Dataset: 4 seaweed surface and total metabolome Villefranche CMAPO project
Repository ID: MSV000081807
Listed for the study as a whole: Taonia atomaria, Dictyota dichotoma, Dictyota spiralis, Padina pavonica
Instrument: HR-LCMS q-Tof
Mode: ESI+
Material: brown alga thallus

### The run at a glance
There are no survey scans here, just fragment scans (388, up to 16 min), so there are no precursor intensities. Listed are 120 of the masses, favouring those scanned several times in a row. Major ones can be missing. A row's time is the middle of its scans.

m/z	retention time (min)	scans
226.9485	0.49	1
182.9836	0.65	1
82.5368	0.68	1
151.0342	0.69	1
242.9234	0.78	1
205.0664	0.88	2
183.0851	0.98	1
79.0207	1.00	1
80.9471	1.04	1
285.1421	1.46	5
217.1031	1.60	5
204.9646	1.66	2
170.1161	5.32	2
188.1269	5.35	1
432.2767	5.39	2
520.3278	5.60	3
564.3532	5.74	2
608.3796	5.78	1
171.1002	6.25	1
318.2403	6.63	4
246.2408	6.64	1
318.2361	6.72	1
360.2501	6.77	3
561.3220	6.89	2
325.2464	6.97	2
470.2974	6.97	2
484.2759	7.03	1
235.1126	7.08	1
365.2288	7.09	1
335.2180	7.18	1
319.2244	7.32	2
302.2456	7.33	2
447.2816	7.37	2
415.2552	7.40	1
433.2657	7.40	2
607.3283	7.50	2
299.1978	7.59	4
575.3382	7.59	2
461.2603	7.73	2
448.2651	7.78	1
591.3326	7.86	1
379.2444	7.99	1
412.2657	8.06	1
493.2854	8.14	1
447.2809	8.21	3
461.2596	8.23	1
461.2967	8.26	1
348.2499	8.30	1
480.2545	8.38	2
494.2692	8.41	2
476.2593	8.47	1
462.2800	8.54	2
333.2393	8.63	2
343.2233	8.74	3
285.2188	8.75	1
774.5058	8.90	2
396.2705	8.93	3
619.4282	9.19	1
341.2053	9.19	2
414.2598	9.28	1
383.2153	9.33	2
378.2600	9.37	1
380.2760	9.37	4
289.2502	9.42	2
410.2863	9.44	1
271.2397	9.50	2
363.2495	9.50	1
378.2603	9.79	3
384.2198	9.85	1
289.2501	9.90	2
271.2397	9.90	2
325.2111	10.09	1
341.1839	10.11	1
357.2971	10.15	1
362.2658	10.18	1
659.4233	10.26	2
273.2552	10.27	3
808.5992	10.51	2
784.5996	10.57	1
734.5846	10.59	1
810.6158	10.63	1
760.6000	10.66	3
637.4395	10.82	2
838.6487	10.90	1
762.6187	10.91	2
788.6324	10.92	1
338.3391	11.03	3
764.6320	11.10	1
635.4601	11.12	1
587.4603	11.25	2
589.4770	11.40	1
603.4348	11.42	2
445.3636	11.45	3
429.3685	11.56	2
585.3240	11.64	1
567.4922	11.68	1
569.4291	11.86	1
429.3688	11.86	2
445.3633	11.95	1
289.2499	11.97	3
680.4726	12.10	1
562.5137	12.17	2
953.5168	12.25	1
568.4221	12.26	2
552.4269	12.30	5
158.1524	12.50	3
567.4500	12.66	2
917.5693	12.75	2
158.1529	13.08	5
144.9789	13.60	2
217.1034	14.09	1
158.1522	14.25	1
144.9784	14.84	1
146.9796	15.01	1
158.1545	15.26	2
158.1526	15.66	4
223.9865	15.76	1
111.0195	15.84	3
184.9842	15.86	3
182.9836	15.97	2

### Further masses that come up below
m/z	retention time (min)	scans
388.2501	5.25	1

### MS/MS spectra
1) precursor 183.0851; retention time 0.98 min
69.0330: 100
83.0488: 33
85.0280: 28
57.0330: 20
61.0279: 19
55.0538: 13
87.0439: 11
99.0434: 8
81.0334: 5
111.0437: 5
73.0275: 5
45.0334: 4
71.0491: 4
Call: [M+H]+ of C6H14O6. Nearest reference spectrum Mannitol, OCC(O)C(O)C(O)C(O)CO; the fit is partial, so an isomer is as likely.
Fragment ions: 55.0538: C4H7+ | 57.0330: C3H5O+ | 61.0279: C2H5O2+ | 69.0330: C4H5O+ | 71.0491: C4H7O+ | 73.0275: C3H5O2+ | 81.0334: C5H5O+ | 83.0488: C5H7O+ | 85.0280: C4H5O2+ | 87.0439: C4H7O2+ | 99.0434: C5H7O2+ | 111.0437: C6H7O2+

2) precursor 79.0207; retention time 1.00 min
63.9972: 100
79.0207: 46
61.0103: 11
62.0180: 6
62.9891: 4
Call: Likely Dimethyl sulfoxide, C[S+](C)[O-] (C2H6OS, [M+H]+).
Fragment ions: 61.0103: C2H5S+ | 62.9891: CH3OS+ | 79.0207: precursor
Chance of each structure for C2H6OS [M+H]+: 78% Dimethyl sulfoxide, C[S+](C)[O-] | 22% not listed

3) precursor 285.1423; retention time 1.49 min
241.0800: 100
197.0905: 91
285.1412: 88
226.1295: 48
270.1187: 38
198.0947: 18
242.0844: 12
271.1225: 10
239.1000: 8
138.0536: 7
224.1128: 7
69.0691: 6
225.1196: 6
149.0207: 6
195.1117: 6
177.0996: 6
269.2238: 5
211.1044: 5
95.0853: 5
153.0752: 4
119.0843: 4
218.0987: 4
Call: C13H20N2O5, [M+H]+: Palythene or an isomer (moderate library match). CC=CNC1=C(OC)C(=NCC(=O)O)CC(O)(CO)C1 Ambiguous: CCC=NC1=C(OC)C(=NCC(=O)O)CC(O)(CO)C1 fits too.
Fragment ions: 138.0536: C7H8NO2+ | 195.1117: C10H15N2O2+ | 197.0905: C9H13N2O3+ | 226.1295: C11H18N2O3+• | 241.0800: C10H13N2O5+ | 270.1187: C12H18N2O5+• | 285.1412: precursor

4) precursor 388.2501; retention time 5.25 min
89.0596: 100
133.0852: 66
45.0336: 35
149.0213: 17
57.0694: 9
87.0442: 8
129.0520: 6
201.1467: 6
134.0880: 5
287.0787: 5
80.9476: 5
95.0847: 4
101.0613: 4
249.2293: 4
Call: Likely Octaethylene glycol, OCCOCCOCCOCCOCCOCCOCCOCCO (C16H34O9, [M+NH4]+).
Fragment ions: 45.0336: C2H5O+ | 57.0694: C4H9+ | 87.0442: C4H7O2+ | 89.0596: C4H9O2+ (*CCOCCO) | 95.0847: C7H11+ | 201.1467: C11H21O3+
Chance of each structure for C16H34O9 [M+NH4]+: 82% Octaethylene glycol, OCCOCCOCCOCCOCCOCCOCCOCCO | 18% not listed

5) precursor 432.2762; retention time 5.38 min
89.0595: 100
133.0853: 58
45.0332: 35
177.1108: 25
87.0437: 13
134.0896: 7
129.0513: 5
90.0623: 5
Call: Likely Nonaethylene glycol, OCCOCCOCCOCCOCCOCCOCCOCCOCCO (C18H38O10, [M+NH4]+). Class: Organooxygen compounds.
Fragment ions: 45.0332: C2H5O+ | 87.0437: C4H7O2+ | 89.0595: C4H9O2+ (*CCOCCO) | 177.1108: C8H17O4+ (*CCOCCOCCOCCO)
Chance of each structure for C18H38O10 [M+NH4]+: 83% Nonaethylene glycol, OCCOCCOCCOCCOCCOCCOCCOCCOCCO | 17% not listed

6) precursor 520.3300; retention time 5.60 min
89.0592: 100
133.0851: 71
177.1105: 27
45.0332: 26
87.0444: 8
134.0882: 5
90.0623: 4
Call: [M+NH4]+, C22H46O12, OCCOCCOCCOCCOCCOCCOCCOCCOCCOCCOCCO, undecaethylene glycol [level 2].
Fragment ions: 87.0444: C4H7O2+ | 89.0592: C4H9O2+ (*CCOCCO) | 177.1105: C8H17O4+ (*CCOCCOCCOCCO)

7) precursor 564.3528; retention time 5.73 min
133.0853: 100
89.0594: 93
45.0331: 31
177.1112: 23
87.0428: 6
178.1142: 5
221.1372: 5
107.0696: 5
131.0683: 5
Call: Best structure, with high confidence: dodecaethylene glycol, OCCOCCOCCOCCOCCOCCOCCOCCOCCOCCOCCOCCO (C24H50O13, [M+NH4]+).
Fragment ions: 45.0331: C2H5O+ | 87.0428: C4H7O2+ | 89.0594: C4H9O2+ (*CCOCCO) | 107.0696: C4H11O3+ (*OCCOCCO) | 177.1112: C8H17O4+ (*CCOCCOCCOCCO) | 221.1372: C10H21O5+ (*CCOCCOCCOCCOCCO)
Chance of each structure for C24H50O13 [M+NH4]+: 93% dodecaethylene glycol, OCCOCCOCCOCCOCCOCCOCCOCCOCCOCCOCCOCCO | 7% not listed

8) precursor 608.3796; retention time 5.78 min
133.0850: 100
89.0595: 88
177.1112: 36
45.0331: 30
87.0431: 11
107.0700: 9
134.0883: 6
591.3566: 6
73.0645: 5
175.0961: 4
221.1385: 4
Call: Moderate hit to HO-PEG13-OH, OCCOCCOCCOCCOCCOCCOCCOCCOCCOCCOCCOCCOCCO; C26H54O14 as [M+NH4]+. The formula is firmer than the structure.
Fragment ions: 73.0645: C4H9O+ | 87.0431: C4H7O2+ | 89.0595: C4H9O2+ | 133.0850: C6H13O3+ | 177.1112: C8H17O4+

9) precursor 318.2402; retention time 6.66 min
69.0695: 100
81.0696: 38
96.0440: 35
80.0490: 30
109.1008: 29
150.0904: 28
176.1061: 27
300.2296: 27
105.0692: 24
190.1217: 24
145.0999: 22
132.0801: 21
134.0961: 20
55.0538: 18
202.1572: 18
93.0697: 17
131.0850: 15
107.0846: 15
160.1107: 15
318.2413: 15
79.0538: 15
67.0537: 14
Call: C20H32NO2+; most likely C20H31NO2 as [M+H]+. No structure assigned.
Fragment ions: 55.0538: C4H7+ | 67.0537: C5H7+ | 69.0695: C5H9+ | 79.0538: C6H7+ | 80.0490: C5H6N+ | 81.0696: C6H9+ | 93.0697: C7H9+ | 96.0440: C5H6NO+ | 105.0692: C8H9+ | 107.0846: C8H11+ | 109.1008: C8H13+ | 131.0850: C10H11+ | 132.0801: C9H10N+ | 134.0961: C9H12N+ | 150.0904: C9H12NO+ | 160.1107: C11H14N+ | 176.1061: C11H14NO+ | 190.1217: C12H16NO+ | 202.1572: C14H20N+ | 300.2296: C20H30NO+ | 318.2413: precursor
Chance of each structure for C20H31NO2 [M+H]+: 16% CC(C)=CCCC(C)C1C2=C(C(=O)NC2)C2CC2C(C)CC1O | 5% CC(C)(O)C(=O)CC12CCC3C(C)(C)CCCC3(C)C1=CC=N2 | 79% not listed

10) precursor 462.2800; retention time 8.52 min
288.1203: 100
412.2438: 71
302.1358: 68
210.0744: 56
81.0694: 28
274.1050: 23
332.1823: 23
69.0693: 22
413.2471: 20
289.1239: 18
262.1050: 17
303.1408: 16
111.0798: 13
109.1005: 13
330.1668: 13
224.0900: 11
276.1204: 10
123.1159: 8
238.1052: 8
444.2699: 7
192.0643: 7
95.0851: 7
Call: C26H40NO6+; most likely C26H39NO6 as [M+H]+. No structure assigned.
Fragment ions: 69.0693: C5H9+ | 81.0694: C6H9+ | 95.0851: C7H11+ | 109.1005: C8H13+ | 111.0798: C7H11O+ | 123.1159: C9H15+ | 192.0643: C10H10NO3+ | 210.0744: C10H12NO4+ | 224.0900: C11H14NO4+ | 238.1052: C12H16NO4+ | 262.1050: C14H16NO4+ | 274.1050: C15H16NO4+ | 276.1204: C15H18NO4+ | 288.1203: C16H18NO4+ | 302.1358: C17H20NO4+ | 330.1668: C19H24NO4+ | 332.1823: C19H26NO4+ | 412.2438: C25H34NO4+ | 444.2699: C26H38NO5+

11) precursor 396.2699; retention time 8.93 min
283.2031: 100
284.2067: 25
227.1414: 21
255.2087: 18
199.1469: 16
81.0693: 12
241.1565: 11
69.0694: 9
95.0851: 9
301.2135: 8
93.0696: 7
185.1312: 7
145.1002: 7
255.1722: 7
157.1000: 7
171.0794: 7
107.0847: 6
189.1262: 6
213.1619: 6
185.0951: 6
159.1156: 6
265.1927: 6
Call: C22H38NO5+; most likely C22H34O5 as [M+NH4]+. No structure assigned.
Fragment ions: 69.0694: C5H9+ | 81.0693: C6H9+ | 93.0696: C7H9+ | 95.0851: C7H11+ | 107.0847: C8H11+ | 157.1000: C12H13+ | 159.1156: C12H15+ | 171.0794: C12H11O+ | 185.0951: C13H13O+ | 185.1312: C14H17+ | 189.1262: C13H17O+ | 199.1469: C15H19+ | 213.1619: C16H21+ | 255.2087: C19H27+ | 265.1927: C20H25+ | 283.2031: C20H27O+ | 301.2135: C20H29O2+
Chance of each structure for C22H34O5 [M+NH4]+: 10% CC(=O)OC1CC(C)C2CC2C2=C(C(O)OC2O)C1C(C)CCC=C(C)C | 4% CC(=O)OC1CC(C(C)C)C2CC(O)C(C)C3(O)CC(=O)C(C)=C3CC12C | 86% not listed

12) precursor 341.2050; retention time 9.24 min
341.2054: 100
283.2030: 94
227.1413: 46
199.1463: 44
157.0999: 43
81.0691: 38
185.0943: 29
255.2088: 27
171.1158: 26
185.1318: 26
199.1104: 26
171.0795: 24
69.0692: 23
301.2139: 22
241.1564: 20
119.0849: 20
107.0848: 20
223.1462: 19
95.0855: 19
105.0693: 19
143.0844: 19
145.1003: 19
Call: C20H30NaO3+; most likely C20H30O3 as [M+Na]+. No structure assigned.
Fragment ions: 69.0692: C5H9+ | 81.0691: C6H9+ | 95.0855: C7H11+ | 105.0693: C8H9+ | 107.0848: C8H11+ | 119.0849: C9H11+ | 143.0844: C11H11+ | 157.0999: C12H13+ | 171.0795: C12H11O+ | 171.1158: C13H15+ | 185.0943: C13H13O+ | 185.1318: C14H17+ | 199.1104: C14H15O+ | 199.1463: C15H19+ | 223.1462: C17H19+ | 227.1413: C16H19O+ | 241.1564: C17H21O+ | 255.2088: C19H27+ | 283.2030: C20H27O+ | 301.2139: C20H29O2+ | 341.2054: precursor

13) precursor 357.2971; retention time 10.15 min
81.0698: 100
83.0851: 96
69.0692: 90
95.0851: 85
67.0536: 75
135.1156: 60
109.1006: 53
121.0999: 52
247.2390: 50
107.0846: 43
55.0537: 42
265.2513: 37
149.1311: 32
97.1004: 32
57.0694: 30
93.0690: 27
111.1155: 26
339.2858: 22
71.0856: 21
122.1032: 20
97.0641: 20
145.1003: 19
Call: Lipid MG 18:1 (C21H40O4, [M+H]+); chains and positions are not fixed.
Fragment ions: 55.0537: C4H7+ | 57.0694: C4H9+ | 67.0536: C5H7+ | 69.0692: C5H9+ | 71.0856: C5H11+ | 81.0698: C6H9+ | 83.0851: C6H11+ | 93.0690: C7H9+ | 95.0851: C7H11+ | 97.0641: C6H9O+ | 97.1004: C7H13+ | 107.0846: C8H11+ | 109.1006: C8H13+ | 111.1155: C8H15+ | 135.1156: C10H15+ | 149.1311: C11H17+ | 265.2513: C18H33O+ | 339.2858: C21H39O3+

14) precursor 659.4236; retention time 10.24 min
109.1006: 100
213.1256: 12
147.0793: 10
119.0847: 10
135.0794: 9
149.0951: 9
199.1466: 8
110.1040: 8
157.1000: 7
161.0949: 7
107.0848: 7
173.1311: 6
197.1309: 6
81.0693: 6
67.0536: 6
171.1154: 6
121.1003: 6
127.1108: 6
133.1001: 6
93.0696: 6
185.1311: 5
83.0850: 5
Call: Likely Fucoxanthin, CC(=O)OC1CC(C)(C)C(=C=CC(C)=CC=CC(C)=CC=CC=C(C)C=CC=C(C)C(=O)CC23OC2(C)CC(O)CC3(C)C)C(C)(O)C1 (C42H58O6, [M+H]+).
Fragment ions: 67.0536: C5H7+ | 81.0693: C6H9+ | 83.0850: C6H11+ | 93.0696: C7H9+ | 107.0848: C8H11+ | 109.1006: C8H13+ | 119.0847: C9H11+ | 127.1108: C8H15O+ | 135.0794: C9H11O+ | 147.0793: C10H11O+ | 149.0951: C10H13O+ | 157.1000: C12H13+ | 161.0949: C11H13O+ | 171.1154: C13H15+ | 173.1311: C13H17+ | 185.1311: C14H17+ | 197.1309: C15H17+ | 199.1466: C15H19+ | 213.1256: C15H17O+
Chance of each structure for C42H58O6 [M+H]+: 86% Fucoxanthin, CC(=O)OC1CC(C)(C)C(=C=CC(C)=CC=CC(C)=CC=CC=C(C)C=CC=C(C)C(=O)CC23OC2(C)CC(O)CC3(C)C)C(C)(O)C1 | 14% not listed

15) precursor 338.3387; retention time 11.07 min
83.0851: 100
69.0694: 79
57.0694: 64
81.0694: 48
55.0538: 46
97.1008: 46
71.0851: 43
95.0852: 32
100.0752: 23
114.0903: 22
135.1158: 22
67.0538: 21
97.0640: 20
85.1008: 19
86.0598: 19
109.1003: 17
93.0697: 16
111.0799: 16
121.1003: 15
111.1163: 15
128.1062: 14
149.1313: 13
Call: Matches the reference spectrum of FA 22:1 amide: C22H43NO, ion [M+H]+.
Fragment ions: 55.0538: C4H7+ | 57.0694: C4H9+ | 67.0538: C5H7+ | 69.0694: C5H9+ | 71.0851: C5H11+ | 81.0694: C6H9+ | 83.0851: C6H11+ | 85.1008: C6H13+ | 86.0598: C4H8NO+ | 93.0697: C7H9+ | 95.0852: C7H11+ | 97.0640: C6H9O+ | 97.1008: C7H13+ | 100.0752: C5H10NO+ | 109.1003: C8H13+ | 111.0799: C7H11O+ | 111.1163: C8H15+ | 114.0903: C6H12NO+ | 128.1062: C7H14NO+ | 135.1158: C10H15+ | 149.1313: C11H17+

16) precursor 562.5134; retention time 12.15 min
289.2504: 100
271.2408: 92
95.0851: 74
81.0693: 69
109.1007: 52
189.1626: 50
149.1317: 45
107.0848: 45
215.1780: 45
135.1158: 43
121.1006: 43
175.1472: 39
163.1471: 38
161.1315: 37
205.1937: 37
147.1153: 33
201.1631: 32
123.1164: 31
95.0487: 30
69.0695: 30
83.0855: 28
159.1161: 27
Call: C36H68NO3+; most likely C36H64O3 as [M+NH4]+. No structure assigned.
Fragment ions: 69.0695: C5H9+ | 81.0693: C6H9+ | 83.0855: C6H11+ | 95.0487: C6H7O+ | 95.0851: C7H11+ | 107.0848: C8H11+ | 109.1007: C8H13+ | 123.1164: C9H15+ | 135.1158: C10H15+ | 147.1153: C11H15+ | 149.1317: C11H17+ | 159.1161: C12H15+ | 161.1315: C12H17+ | 163.1471: C12H19+ | 175.1472: C13H19+ | 189.1626: C14H21+ | 201.1631: C15H21+ | 205.1937: C15H25+ | 215.1780: C16H23+ | 271.2408: C20H31+ | 289.2504: C20H33O+

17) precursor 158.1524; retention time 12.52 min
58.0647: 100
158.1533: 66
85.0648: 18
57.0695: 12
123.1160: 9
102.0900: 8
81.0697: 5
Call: Tentatively 2,2,6,6-Tetramethyl-4-piperidinol, CC1(C)CC(O)CC(C)(C)N1 or a related isomer (C9H19NO, [M+H]+).
Fragment ions: 57.0695: C4H9+ | 58.0647: C3H8N+ | 81.0697: C6H9+ | 85.0648: C5H9O+ | 102.0900: C5H12NO+ | 123.1160: C9H15+ | 158.1533: precursor
Chance of each structure for C9H19NO [M+H]+: 45% 2,2,6,6-Tetramethyl-4-piperidinol, CC1(C)CC(O)CC(C)(C)N1 | 55% not listed

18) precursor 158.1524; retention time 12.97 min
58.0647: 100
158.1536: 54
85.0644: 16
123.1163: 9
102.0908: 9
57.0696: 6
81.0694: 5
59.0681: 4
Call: Tentatively 2,2,6,6-Tetramethyl-4-piperidinol, CC1(C)CC(O)CC(C)(C)N1 or a related isomer (C9H19NO, [M+H]+).
Fragment ions: 57.0696: C4H9+ | 58.0647: C3H8N+ | 81.0694: C6H9+ | 85.0644: C5H9O+ | 102.0908: C5H12NO+ | 123.1163: C9H15+ | 158.1536: precursor
Chance of each structure for C9H19NO [M+H]+: 45% 2,2,6,6-Tetramethyl-4-piperidinol, CC1(C)CC(O)CC(C)(C)N1 | 55% not listed

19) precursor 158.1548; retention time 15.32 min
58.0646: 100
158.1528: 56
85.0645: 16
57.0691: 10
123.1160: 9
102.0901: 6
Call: C9H20NO+; most likely C9H19NO as [M+H]+. No structure assigned.
Fragment ions: 57.0691: C4H9+ | 58.0646: C3H8N+ | 85.0645: C5H9O+ | 102.0901: C5H12NO+ | 123.1160: C9H15+ | 158.1528: precursor
Chance of each structure for C9H19NO [M+H]+: 11% 2,2,6,6-Tetramethyl-4-piperidinol, CC1(C)CC(O)CC(C)(C)N1 | 89% not listed

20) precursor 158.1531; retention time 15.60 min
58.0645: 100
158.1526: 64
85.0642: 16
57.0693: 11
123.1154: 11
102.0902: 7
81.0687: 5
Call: Tentatively 2,2,6,6-Tetramethyl-4-piperidinol, CC1(C)CC(O)CC(C)(C)N1 or a related isomer (C9H19NO, [M+H]+).
Fragment ions: 57.0693: C4H9+ | 58.0645: C3H8N+ | 81.0687: C6H9+ | 85.0642: C5H9O+ | 102.0902: C5H12NO+ | 123.1154: C9H15+ | 158.1526: precursor
Chance of each structure for C9H19NO [M+H]+: 45% 2,2,6,6-Tetramethyl-4-piperidinol, CC1(C)CC(O)CC(C)(C)N1 | 55% not listed

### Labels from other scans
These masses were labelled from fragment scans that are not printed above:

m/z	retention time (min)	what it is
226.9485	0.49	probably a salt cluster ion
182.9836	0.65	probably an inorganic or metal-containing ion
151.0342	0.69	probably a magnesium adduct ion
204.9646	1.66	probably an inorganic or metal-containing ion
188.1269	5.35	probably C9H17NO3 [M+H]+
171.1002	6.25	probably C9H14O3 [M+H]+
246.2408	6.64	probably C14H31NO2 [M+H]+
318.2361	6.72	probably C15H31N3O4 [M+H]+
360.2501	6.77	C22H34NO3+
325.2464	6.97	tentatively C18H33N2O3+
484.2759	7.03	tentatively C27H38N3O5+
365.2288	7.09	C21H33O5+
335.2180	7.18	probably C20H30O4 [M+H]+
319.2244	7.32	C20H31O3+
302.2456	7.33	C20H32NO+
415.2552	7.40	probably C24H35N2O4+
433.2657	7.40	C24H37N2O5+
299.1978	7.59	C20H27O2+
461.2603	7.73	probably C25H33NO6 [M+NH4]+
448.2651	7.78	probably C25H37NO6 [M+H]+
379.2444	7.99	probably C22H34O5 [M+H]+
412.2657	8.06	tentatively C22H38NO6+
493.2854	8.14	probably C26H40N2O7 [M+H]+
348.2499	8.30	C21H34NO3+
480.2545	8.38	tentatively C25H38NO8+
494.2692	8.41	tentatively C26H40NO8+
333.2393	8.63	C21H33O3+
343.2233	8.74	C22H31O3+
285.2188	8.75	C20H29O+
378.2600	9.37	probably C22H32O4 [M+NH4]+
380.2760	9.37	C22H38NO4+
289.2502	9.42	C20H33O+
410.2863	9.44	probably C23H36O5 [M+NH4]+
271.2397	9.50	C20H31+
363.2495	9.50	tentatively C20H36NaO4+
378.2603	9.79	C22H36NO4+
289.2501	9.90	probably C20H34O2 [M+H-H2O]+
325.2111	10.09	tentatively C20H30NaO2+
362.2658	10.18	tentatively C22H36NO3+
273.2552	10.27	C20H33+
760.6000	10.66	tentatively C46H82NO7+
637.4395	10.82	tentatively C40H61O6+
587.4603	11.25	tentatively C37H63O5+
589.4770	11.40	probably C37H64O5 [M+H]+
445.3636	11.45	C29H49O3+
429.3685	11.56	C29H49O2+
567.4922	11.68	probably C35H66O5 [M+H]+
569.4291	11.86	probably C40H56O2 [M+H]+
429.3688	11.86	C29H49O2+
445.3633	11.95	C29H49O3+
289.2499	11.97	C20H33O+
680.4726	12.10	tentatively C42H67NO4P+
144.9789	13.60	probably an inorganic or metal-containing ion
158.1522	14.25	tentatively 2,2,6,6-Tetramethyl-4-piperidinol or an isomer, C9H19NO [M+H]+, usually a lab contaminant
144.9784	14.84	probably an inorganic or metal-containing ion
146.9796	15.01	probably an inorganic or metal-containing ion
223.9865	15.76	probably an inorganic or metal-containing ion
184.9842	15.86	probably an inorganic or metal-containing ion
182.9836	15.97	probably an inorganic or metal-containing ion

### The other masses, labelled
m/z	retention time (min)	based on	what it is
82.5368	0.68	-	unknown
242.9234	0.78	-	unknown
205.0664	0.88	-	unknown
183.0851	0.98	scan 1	tentatively Mannitol or an isomer, C6H14O6 [M+H]+
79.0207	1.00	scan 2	likely Dimethyl sulfoxide, C2H6OS [M+H]+, usually a lab contaminant
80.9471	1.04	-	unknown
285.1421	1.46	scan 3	tentatively Palythene or an isomer, C13H20N2O5 [M+H]+
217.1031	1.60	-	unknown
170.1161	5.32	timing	probably [M+H-H2O]+ of the molecule that gives 188.1269 (C9H17NO3)
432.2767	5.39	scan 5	likely Nonaethylene glycol, C18H38O10 [M+NH4]+, usually a lab contaminant
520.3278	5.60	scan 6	putatively undecaethylene glycol, C22H46O12 [M+NH4]+, usually a lab contaminant
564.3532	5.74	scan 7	dodecaethylene glycol, C24H50O13 [M+NH4]+, usually a lab contaminant
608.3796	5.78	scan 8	tentatively HO-PEG13-OH or an isomer, C26H54O14 [M+NH4]+, usually a lab contaminant
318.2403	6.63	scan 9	probably C20H31NO2 [M+H]+
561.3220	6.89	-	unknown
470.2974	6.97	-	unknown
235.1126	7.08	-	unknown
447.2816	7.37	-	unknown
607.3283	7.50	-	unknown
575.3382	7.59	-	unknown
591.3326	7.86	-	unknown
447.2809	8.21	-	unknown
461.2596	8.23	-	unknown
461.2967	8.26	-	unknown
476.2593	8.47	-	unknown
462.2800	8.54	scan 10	probably C26H39NO6 [M+H]+
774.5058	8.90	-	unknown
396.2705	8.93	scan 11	probably C22H34O5 [M+NH4]+
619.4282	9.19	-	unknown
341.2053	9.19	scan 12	probably C20H30O3 [M+Na]+
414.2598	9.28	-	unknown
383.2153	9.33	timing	probably [M+Na]+ of the molecule that gives 378.2600 (C22H32O4)
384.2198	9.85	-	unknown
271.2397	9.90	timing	probably [M+H-2H2O]+ of the molecule that gives 289.2501 (C20H34O2)
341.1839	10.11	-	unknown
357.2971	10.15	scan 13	MG 18:1, C21H40O4 [M+H]+
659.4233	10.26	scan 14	likely Fucoxanthin, C42H58O6 [M+H]+
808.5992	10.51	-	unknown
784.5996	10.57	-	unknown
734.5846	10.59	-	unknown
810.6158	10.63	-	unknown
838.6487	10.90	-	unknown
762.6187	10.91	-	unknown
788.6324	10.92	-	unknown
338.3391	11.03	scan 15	putatively FA 22:1 amide, C22H43NO [M+H]+, usually a lab contaminant
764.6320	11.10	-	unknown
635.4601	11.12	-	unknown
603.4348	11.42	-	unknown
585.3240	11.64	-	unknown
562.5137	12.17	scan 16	probably C36H64O3 [M+NH4]+
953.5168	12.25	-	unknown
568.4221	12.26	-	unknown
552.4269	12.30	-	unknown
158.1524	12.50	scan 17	tentatively 2,2,6,6-Tetramethyl-4-piperidinol or an isomer, C9H19NO [M+H]+, usually a lab contaminant
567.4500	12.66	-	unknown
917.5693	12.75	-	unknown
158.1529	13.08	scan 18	tentatively 2,2,6,6-Tetramethyl-4-piperidinol or an isomer, C9H19NO [M+H]+, usually a lab contaminant
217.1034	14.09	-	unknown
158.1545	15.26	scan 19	probably C9H19NO [M+H]+
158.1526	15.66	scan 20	tentatively 2,2,6,6-Tetramethyl-4-piperidinol or an isomer, C9H19NO [M+H]+, usually a lab contaminant
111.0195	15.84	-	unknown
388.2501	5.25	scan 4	likely Octaethylene glycol, C16H34O9 [M+NH4]+, usually a lab contaminant

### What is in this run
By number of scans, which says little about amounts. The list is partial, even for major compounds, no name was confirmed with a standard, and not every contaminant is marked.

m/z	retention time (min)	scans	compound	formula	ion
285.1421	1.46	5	tentatively Palythene or an isomer	C13H20N2O5	[M+H]+
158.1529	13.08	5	tentatively 2,2,6,6-Tetramethyl-4-piperidinol or an isomer, usually a lab contaminant	C9H19NO	[M+H]+
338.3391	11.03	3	putatively FA 22:1 amide, usually a lab contaminant	C22H43NO	[M+H]+
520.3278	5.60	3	putatively undecaethylene glycol, usually a lab contaminant	C22H46O12	[M+NH4]+
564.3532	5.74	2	dodecaethylene glycol, usually a lab contaminant	C24H50O13	[M+NH4]+
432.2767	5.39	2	likely Nonaethylene glycol, usually a lab contaminant	C18H38O10	[M+NH4]+
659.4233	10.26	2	likely Fucoxanthin	C42H58O6	[M+H]+
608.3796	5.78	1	tentatively HO-PEG13-OH or an isomer, usually a lab contaminant	C26H54O14	[M+NH4]+
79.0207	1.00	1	likely Dimethyl sulfoxide, usually a lab contaminant	C2H6OS	[M+H]+
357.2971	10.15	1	MG 18:1	C21H40O4	[M+H]+
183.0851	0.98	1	tentatively Mannitol or an isomer	C6H14O6	[M+H]+
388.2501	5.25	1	likely Octaethylene glycol, usually a lab contaminant	C16H34O9	[M+NH4]+